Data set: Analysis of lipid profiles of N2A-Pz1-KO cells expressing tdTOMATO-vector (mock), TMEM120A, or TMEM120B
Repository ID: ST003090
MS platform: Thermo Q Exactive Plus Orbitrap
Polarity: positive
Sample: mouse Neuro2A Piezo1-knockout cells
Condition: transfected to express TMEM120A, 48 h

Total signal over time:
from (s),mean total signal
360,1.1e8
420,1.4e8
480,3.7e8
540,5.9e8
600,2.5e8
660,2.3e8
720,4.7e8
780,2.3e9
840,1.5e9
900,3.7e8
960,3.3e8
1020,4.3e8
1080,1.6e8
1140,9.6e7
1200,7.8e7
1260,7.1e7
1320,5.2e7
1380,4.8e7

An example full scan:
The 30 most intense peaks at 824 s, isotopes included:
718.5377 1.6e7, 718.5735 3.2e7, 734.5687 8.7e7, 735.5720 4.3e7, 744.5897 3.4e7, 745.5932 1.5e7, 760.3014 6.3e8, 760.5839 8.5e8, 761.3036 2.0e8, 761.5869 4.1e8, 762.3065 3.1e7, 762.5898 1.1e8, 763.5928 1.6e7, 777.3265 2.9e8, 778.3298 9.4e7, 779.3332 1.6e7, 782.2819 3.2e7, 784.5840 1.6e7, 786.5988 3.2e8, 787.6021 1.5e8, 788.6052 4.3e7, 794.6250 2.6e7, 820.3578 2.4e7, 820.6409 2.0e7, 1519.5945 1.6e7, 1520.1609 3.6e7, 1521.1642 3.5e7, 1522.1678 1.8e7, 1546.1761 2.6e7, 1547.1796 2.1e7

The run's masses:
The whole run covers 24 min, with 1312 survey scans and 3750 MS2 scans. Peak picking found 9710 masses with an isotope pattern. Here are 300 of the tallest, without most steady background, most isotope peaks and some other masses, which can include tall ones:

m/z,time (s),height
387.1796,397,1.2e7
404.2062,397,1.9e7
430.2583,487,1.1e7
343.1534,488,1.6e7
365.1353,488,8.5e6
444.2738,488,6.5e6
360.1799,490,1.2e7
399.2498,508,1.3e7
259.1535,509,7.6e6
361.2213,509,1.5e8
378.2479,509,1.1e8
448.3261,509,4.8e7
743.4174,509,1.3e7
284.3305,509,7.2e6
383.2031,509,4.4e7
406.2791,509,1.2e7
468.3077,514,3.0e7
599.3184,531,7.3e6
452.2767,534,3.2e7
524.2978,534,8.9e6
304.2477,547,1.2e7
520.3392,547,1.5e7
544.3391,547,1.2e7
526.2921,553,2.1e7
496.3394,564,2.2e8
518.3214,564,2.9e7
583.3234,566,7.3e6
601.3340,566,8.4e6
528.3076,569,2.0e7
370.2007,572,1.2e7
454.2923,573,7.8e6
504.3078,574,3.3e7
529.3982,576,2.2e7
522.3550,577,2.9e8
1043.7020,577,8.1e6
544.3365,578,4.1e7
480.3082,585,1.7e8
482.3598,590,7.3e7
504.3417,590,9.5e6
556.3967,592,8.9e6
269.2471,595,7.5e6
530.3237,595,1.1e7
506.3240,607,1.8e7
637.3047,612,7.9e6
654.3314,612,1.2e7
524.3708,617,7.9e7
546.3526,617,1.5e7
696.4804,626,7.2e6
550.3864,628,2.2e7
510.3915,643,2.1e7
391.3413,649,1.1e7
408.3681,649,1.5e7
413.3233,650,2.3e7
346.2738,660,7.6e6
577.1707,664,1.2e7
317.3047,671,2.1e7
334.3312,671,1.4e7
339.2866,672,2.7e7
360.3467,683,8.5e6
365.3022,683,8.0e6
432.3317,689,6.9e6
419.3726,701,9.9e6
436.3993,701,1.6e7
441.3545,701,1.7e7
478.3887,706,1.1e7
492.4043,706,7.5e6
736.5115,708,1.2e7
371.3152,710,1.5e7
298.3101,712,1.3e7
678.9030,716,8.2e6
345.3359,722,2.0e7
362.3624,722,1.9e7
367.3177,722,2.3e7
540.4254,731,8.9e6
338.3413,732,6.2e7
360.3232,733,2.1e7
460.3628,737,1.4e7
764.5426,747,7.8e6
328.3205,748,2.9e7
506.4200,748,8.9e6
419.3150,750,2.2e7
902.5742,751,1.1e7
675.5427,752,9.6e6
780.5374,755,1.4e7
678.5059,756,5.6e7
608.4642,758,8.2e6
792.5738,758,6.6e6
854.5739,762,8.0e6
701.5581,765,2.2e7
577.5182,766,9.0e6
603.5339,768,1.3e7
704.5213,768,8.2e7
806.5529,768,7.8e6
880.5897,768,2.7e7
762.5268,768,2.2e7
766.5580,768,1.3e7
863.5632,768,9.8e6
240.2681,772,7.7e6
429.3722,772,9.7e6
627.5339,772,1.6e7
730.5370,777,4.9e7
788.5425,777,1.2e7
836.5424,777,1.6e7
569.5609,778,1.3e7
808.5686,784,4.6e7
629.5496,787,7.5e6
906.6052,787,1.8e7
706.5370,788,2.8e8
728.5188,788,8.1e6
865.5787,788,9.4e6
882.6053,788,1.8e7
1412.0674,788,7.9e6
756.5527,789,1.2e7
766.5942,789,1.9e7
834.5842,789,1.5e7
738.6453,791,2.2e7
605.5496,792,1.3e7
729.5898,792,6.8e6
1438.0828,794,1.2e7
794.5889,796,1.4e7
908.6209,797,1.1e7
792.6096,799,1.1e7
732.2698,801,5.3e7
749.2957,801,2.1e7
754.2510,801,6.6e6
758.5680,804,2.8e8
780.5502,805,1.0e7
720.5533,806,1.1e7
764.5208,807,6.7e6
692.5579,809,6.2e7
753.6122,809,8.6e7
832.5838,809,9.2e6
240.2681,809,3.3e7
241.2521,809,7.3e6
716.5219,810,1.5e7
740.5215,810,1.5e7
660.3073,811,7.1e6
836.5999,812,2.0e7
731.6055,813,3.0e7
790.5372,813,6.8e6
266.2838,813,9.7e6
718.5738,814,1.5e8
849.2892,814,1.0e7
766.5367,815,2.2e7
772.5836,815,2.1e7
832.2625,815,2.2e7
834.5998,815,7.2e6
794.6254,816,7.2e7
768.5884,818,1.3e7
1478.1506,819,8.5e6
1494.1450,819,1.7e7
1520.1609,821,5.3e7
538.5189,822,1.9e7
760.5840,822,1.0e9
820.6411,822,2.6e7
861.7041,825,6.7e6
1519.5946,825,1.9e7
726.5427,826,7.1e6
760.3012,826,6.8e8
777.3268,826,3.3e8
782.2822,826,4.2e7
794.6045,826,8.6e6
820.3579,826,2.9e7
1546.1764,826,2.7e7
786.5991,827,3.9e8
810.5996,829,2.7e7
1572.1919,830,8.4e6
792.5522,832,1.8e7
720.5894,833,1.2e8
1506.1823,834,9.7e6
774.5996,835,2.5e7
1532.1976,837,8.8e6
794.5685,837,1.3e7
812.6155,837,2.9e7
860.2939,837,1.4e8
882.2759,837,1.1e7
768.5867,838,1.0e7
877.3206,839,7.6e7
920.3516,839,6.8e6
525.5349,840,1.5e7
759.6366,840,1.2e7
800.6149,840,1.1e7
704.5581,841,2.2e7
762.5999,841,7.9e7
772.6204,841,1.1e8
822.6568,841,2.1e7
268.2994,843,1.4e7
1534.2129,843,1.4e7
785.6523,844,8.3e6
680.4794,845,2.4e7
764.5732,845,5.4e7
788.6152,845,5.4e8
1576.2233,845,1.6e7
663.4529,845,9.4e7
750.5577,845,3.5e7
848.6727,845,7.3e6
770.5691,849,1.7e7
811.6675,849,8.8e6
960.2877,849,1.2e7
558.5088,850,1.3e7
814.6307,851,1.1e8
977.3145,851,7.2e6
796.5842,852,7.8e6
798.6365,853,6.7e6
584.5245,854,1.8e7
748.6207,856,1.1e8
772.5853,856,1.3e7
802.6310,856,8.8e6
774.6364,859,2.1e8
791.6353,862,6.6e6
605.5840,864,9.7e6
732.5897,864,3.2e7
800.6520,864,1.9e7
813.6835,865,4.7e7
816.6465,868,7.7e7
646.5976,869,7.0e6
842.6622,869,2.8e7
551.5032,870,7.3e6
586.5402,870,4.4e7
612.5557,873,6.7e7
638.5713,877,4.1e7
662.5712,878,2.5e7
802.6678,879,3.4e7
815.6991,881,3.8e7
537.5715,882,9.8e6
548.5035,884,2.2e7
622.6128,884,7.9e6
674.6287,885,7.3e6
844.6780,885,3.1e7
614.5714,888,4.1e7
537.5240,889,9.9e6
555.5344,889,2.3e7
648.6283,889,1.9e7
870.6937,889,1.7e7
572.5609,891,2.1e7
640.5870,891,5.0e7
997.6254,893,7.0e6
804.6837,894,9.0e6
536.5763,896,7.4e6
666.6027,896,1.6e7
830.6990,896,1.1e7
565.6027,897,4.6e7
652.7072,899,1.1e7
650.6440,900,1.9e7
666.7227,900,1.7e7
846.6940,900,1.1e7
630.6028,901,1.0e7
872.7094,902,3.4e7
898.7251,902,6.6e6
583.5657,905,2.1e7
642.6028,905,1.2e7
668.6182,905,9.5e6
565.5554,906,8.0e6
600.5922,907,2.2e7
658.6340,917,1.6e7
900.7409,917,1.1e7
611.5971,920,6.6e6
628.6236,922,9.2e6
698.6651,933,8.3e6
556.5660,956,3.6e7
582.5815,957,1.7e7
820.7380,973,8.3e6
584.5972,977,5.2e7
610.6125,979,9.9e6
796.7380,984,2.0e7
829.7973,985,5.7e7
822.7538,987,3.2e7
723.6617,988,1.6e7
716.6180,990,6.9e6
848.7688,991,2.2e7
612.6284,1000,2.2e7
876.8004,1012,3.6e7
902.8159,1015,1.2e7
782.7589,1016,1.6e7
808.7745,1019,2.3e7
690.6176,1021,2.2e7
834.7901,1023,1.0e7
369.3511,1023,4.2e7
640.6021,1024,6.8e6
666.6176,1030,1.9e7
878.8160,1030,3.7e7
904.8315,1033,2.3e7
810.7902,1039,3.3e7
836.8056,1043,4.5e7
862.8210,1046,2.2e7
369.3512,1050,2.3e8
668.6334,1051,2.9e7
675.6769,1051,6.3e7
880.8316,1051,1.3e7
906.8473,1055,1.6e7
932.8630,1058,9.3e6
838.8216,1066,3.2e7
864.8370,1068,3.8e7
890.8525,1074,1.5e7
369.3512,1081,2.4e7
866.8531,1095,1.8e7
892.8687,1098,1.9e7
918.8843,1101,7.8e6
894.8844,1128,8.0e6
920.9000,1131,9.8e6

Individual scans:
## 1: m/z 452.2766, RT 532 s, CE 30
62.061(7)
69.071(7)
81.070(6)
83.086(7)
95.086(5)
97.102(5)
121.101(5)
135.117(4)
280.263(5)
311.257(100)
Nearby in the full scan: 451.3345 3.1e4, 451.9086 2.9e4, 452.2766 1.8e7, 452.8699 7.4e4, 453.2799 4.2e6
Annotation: [M+H]+ of LPE 16:1, C21H42NO7P (rule-based lipid annotation).
Annotated peaks: 135.117 C10H15+; 121.101 C9H13+; 97.102 C7H13+; 95.086 C7H11+; 83.086 C6H11+; 81.070 C6H9+; 69.071 C5H9+; 62.061 C2H8NO+

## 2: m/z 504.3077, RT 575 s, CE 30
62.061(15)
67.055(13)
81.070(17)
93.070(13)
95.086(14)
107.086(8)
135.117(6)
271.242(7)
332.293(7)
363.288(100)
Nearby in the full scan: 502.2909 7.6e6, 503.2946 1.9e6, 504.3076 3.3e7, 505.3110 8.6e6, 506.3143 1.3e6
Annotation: LPE 20:3, C25H46NO7P, [M+H]+; lysophosphatidylethanolamine by its class-specific fragments.
Annotated peaks: 135.117 C10H15+; 107.086 C8H11+; 95.086 C7H11+; 93.070 C7H9+; 81.070 C6H9+; 67.055 C5H7+; 62.061 C2H8NO+

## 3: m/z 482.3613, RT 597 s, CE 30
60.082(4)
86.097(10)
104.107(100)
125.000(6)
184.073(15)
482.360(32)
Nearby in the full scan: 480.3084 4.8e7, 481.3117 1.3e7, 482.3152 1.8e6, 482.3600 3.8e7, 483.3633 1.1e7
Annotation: C24H52NO6P, seen as [M+H]+: LPC O-16:0.
Annotated peaks: 482.360 precursor; 184.073 C5H15NO4P+; 125.000 C2H6O4P+; 104.107 C5H14NO+; 86.097 C5H12N+; 60.082 C3H10N+

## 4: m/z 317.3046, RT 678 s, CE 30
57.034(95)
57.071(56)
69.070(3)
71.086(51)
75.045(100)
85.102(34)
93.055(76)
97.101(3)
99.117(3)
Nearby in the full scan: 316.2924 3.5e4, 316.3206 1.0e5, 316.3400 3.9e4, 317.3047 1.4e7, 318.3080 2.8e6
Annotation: Probably MG O-16:0, C19H40O3, as [M+H]+. Estimated probability 0.80.
Annotated peaks: 93.055 C3H9O3+; 85.102 C6H13+; 75.045 C3H7O2+; 71.086 C5H11+; 57.071 C4H9+; 57.034 C3H5O+

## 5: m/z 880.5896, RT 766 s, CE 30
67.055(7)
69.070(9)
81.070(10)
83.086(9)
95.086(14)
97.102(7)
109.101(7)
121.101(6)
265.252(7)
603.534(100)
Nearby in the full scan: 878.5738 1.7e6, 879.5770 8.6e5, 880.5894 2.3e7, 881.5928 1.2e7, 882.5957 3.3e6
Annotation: [M+NH4]+ of PI 36:2, C45H83O13P (rule-based lipid annotation). Sum composition; the individual chains are not resolved.
Annotated peaks: 121.101 C9H13+; 109.101 C8H13+; 97.102 C7H13+; 95.086 C7H11+; 83.086 C6H11+; 81.070 C6H9+; 69.070 C5H9+; 67.055 C5H7+

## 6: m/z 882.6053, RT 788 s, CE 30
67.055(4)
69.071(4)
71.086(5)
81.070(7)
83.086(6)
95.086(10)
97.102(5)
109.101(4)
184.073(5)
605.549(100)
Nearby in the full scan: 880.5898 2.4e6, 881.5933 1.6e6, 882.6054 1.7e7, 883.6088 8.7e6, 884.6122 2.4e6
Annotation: [M+NH4]+ of PI 36:1, C45H85O13P (rule-based lipid annotation).
Annotated peaks: 97.102 C7H13+; 95.086 C7H11+; 83.086 C6H11+; 81.070 C6H9+; 71.086 C5H11+; 69.071 C5H9+; 67.055 C5H7+

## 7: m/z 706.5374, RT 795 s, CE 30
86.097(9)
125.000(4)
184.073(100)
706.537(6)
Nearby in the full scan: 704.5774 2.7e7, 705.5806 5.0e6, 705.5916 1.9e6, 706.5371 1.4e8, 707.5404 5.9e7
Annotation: PC 30:0, C38H76NO8P, [M+H]+; phosphatidylcholine by its class-specific fragments.
Annotated peaks: 706.537 precursor; 184.073 C5H15NO4P+; 125.000 C2H6O4P+; 86.097 C5H12N+

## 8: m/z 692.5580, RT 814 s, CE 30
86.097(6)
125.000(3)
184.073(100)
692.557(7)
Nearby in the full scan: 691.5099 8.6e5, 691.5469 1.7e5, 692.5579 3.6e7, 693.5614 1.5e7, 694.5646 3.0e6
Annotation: Level 3: PC O-30:0 | C38H78NO7P | [M+H]+.
Annotated peaks: 692.557 precursor; 184.073 C5H15NO4P+; 86.097 C5H12N+

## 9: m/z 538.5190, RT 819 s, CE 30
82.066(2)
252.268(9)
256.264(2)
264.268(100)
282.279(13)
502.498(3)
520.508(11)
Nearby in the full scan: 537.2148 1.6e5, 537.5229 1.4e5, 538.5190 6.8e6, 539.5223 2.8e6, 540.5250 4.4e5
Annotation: Level 3: Cer 18:1;O2/16:0 | C34H67NO3 | [M+H]+.

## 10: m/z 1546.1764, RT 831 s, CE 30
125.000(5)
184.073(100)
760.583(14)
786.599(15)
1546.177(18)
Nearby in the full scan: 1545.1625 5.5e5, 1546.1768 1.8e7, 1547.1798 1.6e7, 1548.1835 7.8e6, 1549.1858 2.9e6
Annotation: A weak lead: PC 34:0, C42H84NO8P, [2M+Na]+. This ion alone may not settle the call. Estimated probability 0.54.

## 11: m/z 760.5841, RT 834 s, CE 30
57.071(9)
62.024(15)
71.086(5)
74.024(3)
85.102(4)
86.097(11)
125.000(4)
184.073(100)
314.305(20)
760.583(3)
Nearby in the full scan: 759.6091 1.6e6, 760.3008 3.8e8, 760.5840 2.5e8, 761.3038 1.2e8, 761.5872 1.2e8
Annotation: Lipid PC 34:1 (C42H82NO8P, [M+H]+); chains and positions are not fixed. Estimated probability 0.97.
Annotated peaks: 760.583 precursor; 184.073 C5H15NO4P+; 125.000 C2H6O4P+; 86.097 C5H12N+; 71.086 C5H11+; 62.024 CH4NO2+; 57.071 C4H9+

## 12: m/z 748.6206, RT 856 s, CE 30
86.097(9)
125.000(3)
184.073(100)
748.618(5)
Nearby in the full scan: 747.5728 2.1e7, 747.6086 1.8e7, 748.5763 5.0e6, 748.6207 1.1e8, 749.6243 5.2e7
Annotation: [M+H]+ of PC O-34:0, C42H86NO7P (rule-based lipid annotation).
Annotated peaks: 748.618 precursor; 184.073 C5H15NO4P+; 86.097 C5H12N+

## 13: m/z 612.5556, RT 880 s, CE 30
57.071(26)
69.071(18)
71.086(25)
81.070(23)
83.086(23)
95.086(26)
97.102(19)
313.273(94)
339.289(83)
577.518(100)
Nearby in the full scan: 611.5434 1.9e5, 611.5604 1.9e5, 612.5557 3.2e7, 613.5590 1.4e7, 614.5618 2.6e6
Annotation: diacylglycerol; DG 16:0_18:1; C37H70O5; [M+NH4]+. Chain lengths come from the fragments; sn-positions and double-bond positions are open.
Annotated peaks: 97.102 C7H13+; 95.086 C7H11+; 83.086 C6H11+; 81.070 C6H9+; 71.086 C5H11+; 69.071 C5H9+; 57.071 C4H9+

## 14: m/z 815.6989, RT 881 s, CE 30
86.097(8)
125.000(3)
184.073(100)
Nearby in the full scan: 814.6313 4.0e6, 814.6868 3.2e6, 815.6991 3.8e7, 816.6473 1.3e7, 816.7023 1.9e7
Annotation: Lipid SM 42:1;O2 (C47H95N2O6P, [M+H]+); chains and positions are not fixed. Estimated probability 0.93.
Annotated peaks: 184.073 C5H15NO4P+; 86.097 C5H12N+

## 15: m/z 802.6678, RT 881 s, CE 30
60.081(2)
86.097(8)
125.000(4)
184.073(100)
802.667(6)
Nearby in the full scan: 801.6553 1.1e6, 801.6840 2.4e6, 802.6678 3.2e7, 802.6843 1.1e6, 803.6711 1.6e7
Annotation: Lipid: PC O-38:1 (C46H92NO7P, [M+H]+).
Annotated peaks: 802.667 precursor; 184.073 C5H15NO4P+; 86.097 C5H12N+

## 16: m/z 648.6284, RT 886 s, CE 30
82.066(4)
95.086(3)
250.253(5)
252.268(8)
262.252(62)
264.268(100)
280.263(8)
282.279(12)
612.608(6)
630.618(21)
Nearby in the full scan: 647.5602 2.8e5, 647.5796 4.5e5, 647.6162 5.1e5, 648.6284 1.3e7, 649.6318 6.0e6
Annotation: ceramide; Cer 42:2;O2; C42H81NO3; [M+H]+.
Annotated peaks: 612.608 C42H78NO+ loss of 2 H2O; 280.263 C18H34NO+; 250.253 C17H32N+

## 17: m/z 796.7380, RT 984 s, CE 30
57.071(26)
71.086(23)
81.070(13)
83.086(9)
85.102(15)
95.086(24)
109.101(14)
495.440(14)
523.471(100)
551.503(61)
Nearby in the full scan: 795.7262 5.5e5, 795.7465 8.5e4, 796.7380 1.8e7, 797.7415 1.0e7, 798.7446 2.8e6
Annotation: Level 3: TG 46:0 | C49H94O6 | [M+NH4]+.
Annotated peaks: 109.101 C8H13+; 95.086 C7H11+; 85.102 C6H13+; 83.086 C6H11+; 81.070 C6H9+; 71.086 C5H11+; 57.071 C4H9+

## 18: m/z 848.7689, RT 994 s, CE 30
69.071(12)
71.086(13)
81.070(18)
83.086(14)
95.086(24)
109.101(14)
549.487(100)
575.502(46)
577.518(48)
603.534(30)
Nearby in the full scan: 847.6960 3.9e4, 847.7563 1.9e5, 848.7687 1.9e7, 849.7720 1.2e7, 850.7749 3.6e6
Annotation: Level 3: TG 50:2 | C53H98O6 | [M+NH4]+.
Annotated peaks: 109.101 C8H13+; 95.086 C7H11+; 83.086 C6H11+; 81.070 C6H9+; 71.086 C5H11+; 69.071 C5H9+

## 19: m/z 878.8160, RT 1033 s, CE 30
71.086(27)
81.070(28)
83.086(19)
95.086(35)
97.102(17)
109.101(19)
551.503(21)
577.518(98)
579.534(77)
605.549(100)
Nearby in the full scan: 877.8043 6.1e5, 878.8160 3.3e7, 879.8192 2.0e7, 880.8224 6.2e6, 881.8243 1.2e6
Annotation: Lipid: TG 52:1 (C55H104O6, [M+NH4]+).
Annotated peaks: 109.101 C8H13+; 97.102 C7H13+; 95.086 C7H11+; 83.086 C6H11+; 81.070 C6H9+; 71.086 C5H11+

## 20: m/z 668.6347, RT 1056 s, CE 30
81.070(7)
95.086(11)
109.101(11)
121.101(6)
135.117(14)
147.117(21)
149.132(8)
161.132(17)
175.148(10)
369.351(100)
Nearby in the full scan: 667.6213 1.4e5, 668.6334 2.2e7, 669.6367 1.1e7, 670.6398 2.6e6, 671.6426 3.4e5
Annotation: CE 18:1, C45H78O2, [M+NH4]+; cholesteryl ester by its class-specific fragments. Double-bond position and branching are not determined.
Annotated peaks: 175.148 C13H19+; 161.132 C12H17+; 149.132 C11H17+; 147.117 C11H15+; 135.117 C10H15+; 121.101 C9H13+; 109.101 C8H13+; 95.086 C7H11+; 81.070 C6H9+

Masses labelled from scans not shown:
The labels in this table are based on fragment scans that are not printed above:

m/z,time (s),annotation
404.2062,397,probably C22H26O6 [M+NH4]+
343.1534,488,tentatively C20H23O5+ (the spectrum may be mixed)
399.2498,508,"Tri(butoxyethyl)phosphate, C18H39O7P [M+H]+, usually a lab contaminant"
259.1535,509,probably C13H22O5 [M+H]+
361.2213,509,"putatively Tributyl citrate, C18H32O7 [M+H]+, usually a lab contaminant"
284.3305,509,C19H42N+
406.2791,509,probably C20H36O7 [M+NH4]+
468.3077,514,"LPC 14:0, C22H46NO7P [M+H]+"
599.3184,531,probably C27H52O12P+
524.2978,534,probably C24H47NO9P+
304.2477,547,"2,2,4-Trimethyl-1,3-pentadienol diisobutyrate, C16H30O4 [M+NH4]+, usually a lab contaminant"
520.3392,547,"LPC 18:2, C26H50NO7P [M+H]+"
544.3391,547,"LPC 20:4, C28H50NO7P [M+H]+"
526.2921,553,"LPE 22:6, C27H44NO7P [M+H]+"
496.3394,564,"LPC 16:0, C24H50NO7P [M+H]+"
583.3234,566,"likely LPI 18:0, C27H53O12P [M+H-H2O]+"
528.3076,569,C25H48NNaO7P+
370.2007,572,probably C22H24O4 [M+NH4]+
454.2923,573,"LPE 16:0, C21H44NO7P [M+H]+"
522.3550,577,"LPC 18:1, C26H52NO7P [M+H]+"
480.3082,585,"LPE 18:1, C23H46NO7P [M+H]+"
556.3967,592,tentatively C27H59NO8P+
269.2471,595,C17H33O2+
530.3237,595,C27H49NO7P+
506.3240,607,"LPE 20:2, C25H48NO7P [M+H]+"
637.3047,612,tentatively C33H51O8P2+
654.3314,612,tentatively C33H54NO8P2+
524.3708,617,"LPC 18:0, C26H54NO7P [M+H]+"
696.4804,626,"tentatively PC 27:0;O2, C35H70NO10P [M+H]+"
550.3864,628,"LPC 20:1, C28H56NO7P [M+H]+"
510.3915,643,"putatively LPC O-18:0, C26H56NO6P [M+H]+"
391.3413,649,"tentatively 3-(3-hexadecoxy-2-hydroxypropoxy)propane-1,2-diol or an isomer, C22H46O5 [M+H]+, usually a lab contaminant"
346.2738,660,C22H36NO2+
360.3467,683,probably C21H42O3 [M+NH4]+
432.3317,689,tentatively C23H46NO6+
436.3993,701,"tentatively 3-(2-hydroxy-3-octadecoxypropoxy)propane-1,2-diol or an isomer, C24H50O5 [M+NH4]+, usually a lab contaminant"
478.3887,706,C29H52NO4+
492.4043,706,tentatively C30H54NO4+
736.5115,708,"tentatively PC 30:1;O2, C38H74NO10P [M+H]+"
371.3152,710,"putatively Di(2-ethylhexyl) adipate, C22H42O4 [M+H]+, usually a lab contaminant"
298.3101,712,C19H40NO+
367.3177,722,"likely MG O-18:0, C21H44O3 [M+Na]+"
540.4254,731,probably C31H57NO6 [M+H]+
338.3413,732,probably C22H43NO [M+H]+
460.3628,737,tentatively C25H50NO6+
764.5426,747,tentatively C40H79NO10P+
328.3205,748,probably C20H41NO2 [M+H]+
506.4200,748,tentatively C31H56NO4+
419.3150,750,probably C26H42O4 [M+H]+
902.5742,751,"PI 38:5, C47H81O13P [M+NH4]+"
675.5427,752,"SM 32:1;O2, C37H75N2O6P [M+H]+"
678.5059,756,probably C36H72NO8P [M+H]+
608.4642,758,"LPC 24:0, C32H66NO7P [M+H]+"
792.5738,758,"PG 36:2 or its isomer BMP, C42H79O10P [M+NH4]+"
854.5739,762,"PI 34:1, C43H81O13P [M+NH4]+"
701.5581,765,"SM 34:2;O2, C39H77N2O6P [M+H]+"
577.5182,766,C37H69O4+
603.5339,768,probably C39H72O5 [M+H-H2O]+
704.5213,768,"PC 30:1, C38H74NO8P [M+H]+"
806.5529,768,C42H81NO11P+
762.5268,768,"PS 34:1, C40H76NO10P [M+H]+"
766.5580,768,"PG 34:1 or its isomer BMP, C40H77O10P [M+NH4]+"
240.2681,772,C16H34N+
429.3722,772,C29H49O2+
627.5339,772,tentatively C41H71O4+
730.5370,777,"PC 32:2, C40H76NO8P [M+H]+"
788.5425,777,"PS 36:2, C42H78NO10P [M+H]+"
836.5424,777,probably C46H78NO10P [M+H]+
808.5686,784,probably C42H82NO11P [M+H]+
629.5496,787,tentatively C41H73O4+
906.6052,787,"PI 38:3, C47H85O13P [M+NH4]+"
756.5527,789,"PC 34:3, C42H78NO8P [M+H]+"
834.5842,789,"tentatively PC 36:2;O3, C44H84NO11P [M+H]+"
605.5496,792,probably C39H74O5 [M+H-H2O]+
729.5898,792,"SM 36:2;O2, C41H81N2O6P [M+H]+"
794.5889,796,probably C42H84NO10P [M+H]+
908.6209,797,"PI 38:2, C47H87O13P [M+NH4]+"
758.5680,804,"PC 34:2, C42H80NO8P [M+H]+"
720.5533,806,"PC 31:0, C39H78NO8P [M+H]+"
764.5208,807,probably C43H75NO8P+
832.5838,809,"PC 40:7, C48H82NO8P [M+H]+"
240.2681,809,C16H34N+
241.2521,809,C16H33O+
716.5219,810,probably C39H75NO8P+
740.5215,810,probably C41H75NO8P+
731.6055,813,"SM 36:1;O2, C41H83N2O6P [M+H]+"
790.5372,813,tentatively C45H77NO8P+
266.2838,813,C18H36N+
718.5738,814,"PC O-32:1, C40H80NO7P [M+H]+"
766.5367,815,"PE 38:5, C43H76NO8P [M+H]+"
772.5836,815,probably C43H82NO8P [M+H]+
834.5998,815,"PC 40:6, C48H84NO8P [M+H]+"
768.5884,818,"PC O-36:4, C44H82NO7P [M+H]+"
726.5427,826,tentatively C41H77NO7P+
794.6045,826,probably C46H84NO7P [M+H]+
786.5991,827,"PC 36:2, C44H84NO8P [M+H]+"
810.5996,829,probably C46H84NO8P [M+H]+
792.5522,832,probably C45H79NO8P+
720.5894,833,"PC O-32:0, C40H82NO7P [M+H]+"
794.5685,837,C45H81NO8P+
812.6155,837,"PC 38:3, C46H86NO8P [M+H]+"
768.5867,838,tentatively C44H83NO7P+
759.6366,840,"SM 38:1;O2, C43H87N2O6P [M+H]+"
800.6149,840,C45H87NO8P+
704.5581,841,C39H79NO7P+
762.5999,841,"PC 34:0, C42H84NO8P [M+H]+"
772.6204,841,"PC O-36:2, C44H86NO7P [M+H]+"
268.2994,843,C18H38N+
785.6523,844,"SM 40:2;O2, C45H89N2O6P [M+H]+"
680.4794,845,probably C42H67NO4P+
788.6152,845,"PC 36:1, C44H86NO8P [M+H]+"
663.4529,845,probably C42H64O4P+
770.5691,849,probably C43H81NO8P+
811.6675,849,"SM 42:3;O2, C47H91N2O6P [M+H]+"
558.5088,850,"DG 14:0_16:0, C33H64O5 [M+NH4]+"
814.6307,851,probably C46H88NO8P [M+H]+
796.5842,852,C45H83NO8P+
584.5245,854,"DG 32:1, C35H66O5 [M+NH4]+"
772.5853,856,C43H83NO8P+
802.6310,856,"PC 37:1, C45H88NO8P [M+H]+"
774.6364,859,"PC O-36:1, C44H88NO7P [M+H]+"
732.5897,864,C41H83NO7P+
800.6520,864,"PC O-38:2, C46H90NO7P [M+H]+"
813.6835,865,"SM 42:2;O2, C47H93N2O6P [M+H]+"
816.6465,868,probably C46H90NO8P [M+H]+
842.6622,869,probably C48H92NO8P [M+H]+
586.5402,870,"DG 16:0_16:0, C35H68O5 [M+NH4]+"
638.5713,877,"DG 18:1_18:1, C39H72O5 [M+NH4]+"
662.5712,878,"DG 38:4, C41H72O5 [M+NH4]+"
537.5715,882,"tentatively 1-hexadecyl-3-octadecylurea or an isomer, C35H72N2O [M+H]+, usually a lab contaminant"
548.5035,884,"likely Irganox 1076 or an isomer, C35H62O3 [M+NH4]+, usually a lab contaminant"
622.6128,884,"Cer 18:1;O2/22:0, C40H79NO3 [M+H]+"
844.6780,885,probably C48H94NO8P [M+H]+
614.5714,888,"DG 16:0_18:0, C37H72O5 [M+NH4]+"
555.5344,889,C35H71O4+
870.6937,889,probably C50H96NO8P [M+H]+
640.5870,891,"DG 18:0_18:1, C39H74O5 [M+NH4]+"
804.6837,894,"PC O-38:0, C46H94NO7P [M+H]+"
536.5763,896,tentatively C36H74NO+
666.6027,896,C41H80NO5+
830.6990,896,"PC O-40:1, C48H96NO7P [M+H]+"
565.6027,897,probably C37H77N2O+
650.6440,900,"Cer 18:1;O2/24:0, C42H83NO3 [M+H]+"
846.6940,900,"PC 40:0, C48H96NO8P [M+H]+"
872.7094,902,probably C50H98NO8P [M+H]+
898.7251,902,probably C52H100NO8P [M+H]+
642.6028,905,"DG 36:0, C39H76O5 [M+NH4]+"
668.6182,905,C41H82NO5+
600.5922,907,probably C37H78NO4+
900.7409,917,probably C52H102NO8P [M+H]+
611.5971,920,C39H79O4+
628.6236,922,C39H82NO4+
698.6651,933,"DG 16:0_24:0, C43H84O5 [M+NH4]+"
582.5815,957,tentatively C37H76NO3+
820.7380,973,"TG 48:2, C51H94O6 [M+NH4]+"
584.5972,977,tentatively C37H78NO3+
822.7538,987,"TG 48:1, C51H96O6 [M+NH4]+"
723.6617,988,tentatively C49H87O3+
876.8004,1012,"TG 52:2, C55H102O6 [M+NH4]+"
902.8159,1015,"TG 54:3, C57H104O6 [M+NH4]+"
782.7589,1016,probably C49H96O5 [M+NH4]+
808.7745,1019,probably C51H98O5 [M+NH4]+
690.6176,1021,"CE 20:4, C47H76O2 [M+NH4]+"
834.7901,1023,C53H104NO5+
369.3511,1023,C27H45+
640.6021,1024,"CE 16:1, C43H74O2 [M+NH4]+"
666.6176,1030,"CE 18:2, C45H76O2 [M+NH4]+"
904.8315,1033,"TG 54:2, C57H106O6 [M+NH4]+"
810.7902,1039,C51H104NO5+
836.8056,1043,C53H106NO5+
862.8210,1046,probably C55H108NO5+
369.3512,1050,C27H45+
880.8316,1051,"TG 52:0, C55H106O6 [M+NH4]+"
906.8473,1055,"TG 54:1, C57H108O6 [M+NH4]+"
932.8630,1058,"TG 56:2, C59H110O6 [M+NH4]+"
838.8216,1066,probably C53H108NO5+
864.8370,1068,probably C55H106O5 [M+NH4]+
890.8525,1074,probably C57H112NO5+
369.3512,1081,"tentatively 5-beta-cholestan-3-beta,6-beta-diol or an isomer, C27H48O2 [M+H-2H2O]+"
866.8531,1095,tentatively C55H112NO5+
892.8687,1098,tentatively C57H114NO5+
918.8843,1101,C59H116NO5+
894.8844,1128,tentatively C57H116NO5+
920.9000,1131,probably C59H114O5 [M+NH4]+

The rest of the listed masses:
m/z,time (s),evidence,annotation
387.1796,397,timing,probably [M+H]+ of the molecule that gives 404.2062 (C22H26O6)
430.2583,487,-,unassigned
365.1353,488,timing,probably [M+Na]+ of the molecule that gives 343.1534 (tentatively C20H22O5)
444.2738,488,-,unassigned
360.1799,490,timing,probably [M+NH4]+ of the molecule that gives 343.1534 (tentatively C20H22O5)
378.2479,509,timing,"probably [M+NH4]+ of the molecule that gives 361.2213 (putatively Tributyl citrate), usually a lab contaminant"
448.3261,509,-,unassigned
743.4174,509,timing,"probably [2M+Na]+ of the molecule that gives 361.2213 (putatively Tributyl citrate), usually a lab contaminant"
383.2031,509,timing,"probably [M+Na]+ of the molecule that gives 361.2213 (putatively Tributyl citrate), usually a lab contaminant"
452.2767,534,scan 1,"LPE 16:1, C21H42NO7P [M+H]+"
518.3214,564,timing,probably [M+Na]+ of the molecule that gives 496.3394 (LPC 16:0)
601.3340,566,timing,probably [M+H]+ of the molecule that gives 583.3234 (likely LPI 18:0)
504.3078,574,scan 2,"LPE 20:3, C25H46NO7P [M+H]+"
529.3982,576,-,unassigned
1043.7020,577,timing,probably [2M+H]+ of the molecule that gives 522.3550 (LPC 18:1)
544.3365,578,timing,probably [M+Na]+ of the molecule that gives 522.3550 (LPC 18:1)
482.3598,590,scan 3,"putatively LPC O-16:0, C24H52NO6P [M+H]+"
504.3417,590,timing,probably [M+Na]+ of the molecule that gives 482.3598 (putatively LPC O-16:0)
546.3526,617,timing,probably [M+Na]+ of the molecule that gives 524.3708 (LPC 18:0)
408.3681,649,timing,"probably [M+NH4]+ of the molecule that gives 391.3413 (C22H46O5), usually a lab contaminant"
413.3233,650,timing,"probably [M+Na]+ of the molecule that gives 391.3413 (C22H46O5), usually a lab contaminant"
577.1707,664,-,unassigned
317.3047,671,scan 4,"likely MG O-16:0, C19H40O3 [M+H]+"
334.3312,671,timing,probably [M+NH4]+ of the molecule that gives 317.3047 (likely MG O-16:0)
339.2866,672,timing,probably [M+Na]+ of the molecule that gives 317.3047 (likely MG O-16:0)
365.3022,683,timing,probably [M+Na]+ of the molecule that gives 360.3467 (C21H42O3)
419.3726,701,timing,"probably [M+H]+ of the molecule that gives 436.3993 (C24H50O5), usually a lab contaminant"
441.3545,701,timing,"probably [M+Na]+ of the molecule that gives 436.3993 (C24H50O5), usually a lab contaminant"
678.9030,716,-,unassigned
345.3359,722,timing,probably [M+H]+ of the molecule that gives 367.3177 (likely MG O-18:0)
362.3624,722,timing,probably [M+NH4]+ of the molecule that gives 367.3177 (likely MG O-18:0)
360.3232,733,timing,probably [M+Na]+ of the molecule that gives 338.3413 (C22H43NO)
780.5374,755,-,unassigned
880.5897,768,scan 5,"PI 36:2, C45H83O13P [M+NH4]+"
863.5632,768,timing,probably [M+H]+ of the molecule that gives 880.5897 (PI 36:2)
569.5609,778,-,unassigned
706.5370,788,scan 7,"PC 30:0, C38H76NO8P [M+H]+"
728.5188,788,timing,probably [M+Na]+ of the molecule that gives 706.5370 (PC 30:0)
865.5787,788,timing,probably [M+H]+ of the molecule that gives 882.6053 (PI 36:1)
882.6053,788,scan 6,"PI 36:1, C45H85O13P [M+NH4]+"
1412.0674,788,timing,probably [2M+H]+ of the molecule that gives 706.5370 (PC 30:0)
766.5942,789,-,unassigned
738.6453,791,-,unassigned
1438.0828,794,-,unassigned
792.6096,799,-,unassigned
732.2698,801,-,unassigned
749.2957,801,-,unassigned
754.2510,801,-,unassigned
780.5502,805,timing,probably [M+Na]+ of the molecule that gives 758.5680 (PC 34:2)
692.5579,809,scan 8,"PC O-30:0, C38H78NO7P [M+H]+"
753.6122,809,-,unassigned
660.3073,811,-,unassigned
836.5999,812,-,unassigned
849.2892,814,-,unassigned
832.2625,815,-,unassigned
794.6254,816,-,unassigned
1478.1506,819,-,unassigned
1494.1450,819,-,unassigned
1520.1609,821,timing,probably [2M+H]+ of the molecule that gives 760.5840 (PC 34:1)
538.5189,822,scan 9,"Cer 18:1;O2/16:0, C34H67NO3 [M+H]+"
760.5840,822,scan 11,"PC 34:1, C42H82NO8P [M+H]+"
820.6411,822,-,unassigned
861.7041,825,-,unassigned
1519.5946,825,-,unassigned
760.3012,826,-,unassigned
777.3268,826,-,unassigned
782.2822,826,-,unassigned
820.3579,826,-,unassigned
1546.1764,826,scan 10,"tentatively PC 34:0, C42H84NO8P [2M+Na]+"
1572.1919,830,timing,probably [2M+H]+ of the molecule that gives 786.5991 (PC 36:2)
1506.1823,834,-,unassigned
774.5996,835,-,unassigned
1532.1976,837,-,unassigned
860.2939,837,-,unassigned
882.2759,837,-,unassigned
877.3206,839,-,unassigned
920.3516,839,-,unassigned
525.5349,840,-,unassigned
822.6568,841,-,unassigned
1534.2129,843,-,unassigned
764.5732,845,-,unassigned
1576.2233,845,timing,probably [2M+H]+ of the molecule that gives 788.6152 (PC 36:1)
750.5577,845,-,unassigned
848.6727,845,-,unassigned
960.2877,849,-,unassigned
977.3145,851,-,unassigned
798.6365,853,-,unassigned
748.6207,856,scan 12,"PC O-34:0, C42H86NO7P [M+H]+"
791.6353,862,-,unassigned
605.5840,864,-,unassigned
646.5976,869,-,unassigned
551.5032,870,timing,probably [M+H-H2O]+ of the molecule that gives 586.5402 (DG 16:0_16:0)
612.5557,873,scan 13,"DG 16:0_18:1, C37H70O5 [M+NH4]+"
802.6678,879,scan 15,"PC O-38:1, C46H92NO7P [M+H]+"
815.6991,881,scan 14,"SM 42:1;O2, C47H95N2O6P [M+H]+"
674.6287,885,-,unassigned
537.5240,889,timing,probably [M+H-H2O]+ of the molecule that gives 555.5344 (C35H70O4)
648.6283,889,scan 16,"Cer 42:2;O2, C42H81NO3 [M+H]+"
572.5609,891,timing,probably [M+NH4]+ of the molecule that gives 555.5344 (C35H70O4)
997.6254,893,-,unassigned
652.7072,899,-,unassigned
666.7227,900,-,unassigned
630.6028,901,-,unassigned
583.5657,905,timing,probably [M+H]+ of the molecule that gives 600.5922 (C37H74O4)
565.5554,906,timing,probably [M+H-H2O]+ of the molecule that gives 600.5922 (C37H74O4)
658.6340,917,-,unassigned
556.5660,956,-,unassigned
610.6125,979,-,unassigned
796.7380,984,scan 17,"TG 46:0, C49H94O6 [M+NH4]+"
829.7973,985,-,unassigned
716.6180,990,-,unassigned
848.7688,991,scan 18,"TG 50:2, C53H98O6 [M+NH4]+"
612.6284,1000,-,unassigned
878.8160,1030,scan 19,"TG 52:1, C55H104O6 [M+NH4]+"
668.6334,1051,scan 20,"CE 18:1, C45H78O2 [M+NH4]+"
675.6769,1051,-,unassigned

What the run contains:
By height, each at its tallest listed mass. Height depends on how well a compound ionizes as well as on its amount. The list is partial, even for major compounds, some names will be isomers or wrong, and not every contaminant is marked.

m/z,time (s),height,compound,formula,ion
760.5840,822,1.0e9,PC 34:1,C42H82NO8P,[M+H]+
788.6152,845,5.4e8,PC 36:1,C44H86NO8P,[M+H]+
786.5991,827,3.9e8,PC 36:2,C44H84NO8P,[M+H]+
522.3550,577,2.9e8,LPC 18:1,C26H52NO7P,[M+H]+
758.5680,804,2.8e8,PC 34:2,C42H80NO8P,[M+H]+
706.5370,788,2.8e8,PC 30:0,C38H76NO8P,[M+H]+
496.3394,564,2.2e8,LPC 16:0,C24H50NO7P,[M+H]+
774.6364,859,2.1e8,PC O-36:1,C44H88NO7P,[M+H]+
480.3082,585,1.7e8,LPE 18:1,C23H46NO7P,[M+H]+
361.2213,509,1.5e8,"putatively Tributyl citrate, usually a lab contaminant",C18H32O7,[M+H]+
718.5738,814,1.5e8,PC O-32:1,C40H80NO7P,[M+H]+
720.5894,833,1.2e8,PC O-32:0,C40H82NO7P,[M+H]+
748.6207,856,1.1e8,PC O-34:0,C42H86NO7P,[M+H]+
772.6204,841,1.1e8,PC O-36:2,C44H86NO7P,[M+H]+
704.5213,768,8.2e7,PC 30:1,C38H74NO8P,[M+H]+
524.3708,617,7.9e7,LPC 18:0,C26H54NO7P,[M+H]+
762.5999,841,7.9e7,PC 34:0,C42H84NO8P,[M+H]+
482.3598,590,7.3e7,putatively LPC O-16:0,C24H52NO6P,[M+H]+
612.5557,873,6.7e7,DG 16:0_18:1,C37H70O5,[M+NH4]+
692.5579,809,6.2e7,PC O-30:0,C38H78NO7P,[M+H]+
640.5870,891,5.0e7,DG 18:0_18:1,C39H74O5,[M+NH4]+
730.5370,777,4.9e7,PC 32:2,C40H76NO8P,[M+H]+
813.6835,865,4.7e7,SM 42:2;O2,C47H93N2O6P,[M+H]+
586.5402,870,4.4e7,DG 16:0_16:0,C35H68O5,[M+NH4]+
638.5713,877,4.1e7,DG 18:1_18:1,C39H72O5,[M+NH4]+
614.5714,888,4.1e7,DG 16:0_18:0,C37H72O5,[M+NH4]+
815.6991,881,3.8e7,SM 42:1;O2,C47H95N2O6P,[M+H]+
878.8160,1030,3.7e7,TG 52:1,C55H104O6,[M+NH4]+
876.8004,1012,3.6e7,TG 52:2,C55H102O6,[M+NH4]+
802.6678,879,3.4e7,PC O-38:1,C46H92NO7P,[M+H]+
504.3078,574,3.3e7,LPE 20:3,C25H46NO7P,[M+H]+
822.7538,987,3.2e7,TG 48:1,C51H96O6,[M+NH4]+
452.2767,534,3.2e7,LPE 16:1,C21H42NO7P,[M+H]+
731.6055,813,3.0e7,SM 36:1;O2,C41H83N2O6P,[M+H]+
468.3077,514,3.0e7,LPC 14:0,C22H46NO7P,[M+H]+
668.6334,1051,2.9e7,CE 18:1,C45H78O2,[M+NH4]+
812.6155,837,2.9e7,PC 38:3,C46H86NO8P,[M+H]+
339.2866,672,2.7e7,likely MG O-16:0,C19H40O3,probably [M+Na]+
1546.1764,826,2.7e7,tentatively PC 34:0,C42H84NO8P,[2M+Na]+
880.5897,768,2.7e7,PI 36:2,C45H83O13P,[M+NH4]+
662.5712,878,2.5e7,DG 38:4,C41H72O5,[M+NH4]+
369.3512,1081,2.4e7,"tentatively 5-beta-cholestan-3-beta,6-beta-diol or an isomer",C27H48O2,[M+H-2H2O]+
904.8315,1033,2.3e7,TG 54:2,C57H106O6,[M+NH4]+
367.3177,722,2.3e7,likely MG O-18:0,C21H44O3,[M+Na]+
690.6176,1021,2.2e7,CE 20:4,C47H76O2,[M+NH4]+
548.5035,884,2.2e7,"likely Irganox 1076 or an isomer, usually a lab contaminant",C35H62O3,[M+NH4]+
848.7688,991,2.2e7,TG 50:2,C53H98O6,[M+NH4]+
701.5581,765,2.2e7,SM 34:2;O2,C39H77N2O6P,[M+H]+
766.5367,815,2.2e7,PE 38:5,C43H76NO8P,[M+H]+
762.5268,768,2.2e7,PS 34:1,C40H76NO10P,[M+H]+
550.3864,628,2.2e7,LPC 20:1,C28H56NO7P,[M+H]+
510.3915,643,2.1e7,putatively LPC O-18:0,C26H56NO6P,[M+H]+
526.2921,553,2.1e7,LPE 22:6,C27H44NO7P,[M+H]+
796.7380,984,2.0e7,TG 46:0,C49H94O6,[M+NH4]+
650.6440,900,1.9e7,Cer 18:1;O2/24:0,C42H83NO3,[M+H]+
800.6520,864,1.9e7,PC O-38:2,C46H90NO7P,[M+H]+
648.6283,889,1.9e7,Cer 42:2;O2,C42H81NO3,[M+H]+
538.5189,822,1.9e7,Cer 18:1;O2/16:0,C34H67NO3,[M+H]+
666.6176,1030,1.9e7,CE 18:2,C45H76O2,[M+NH4]+
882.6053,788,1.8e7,PI 36:1,C45H85O13P,[M+NH4]+
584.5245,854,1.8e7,DG 32:1,C35H66O5,[M+NH4]+
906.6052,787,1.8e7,PI 38:3,C47H85O13P,[M+NH4]+
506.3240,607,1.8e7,LPE 20:2,C25H48NO7P,[M+H]+
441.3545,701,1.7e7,"tentatively 3-(2-hydroxy-3-octadecoxypropoxy)propane-1,2-diol or an isomer, usually a lab contaminant",C24H50O5,probably [M+Na]+
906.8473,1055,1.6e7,TG 54:1,C57H108O6,[M+NH4]+
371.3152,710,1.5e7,"putatively Di(2-ethylhexyl) adipate, usually a lab contaminant",C22H42O4,[M+H]+
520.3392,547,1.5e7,LPC 18:2,C26H50NO7P,[M+H]+
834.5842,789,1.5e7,tentatively PC 36:2;O3,C44H84NO11P,[M+H]+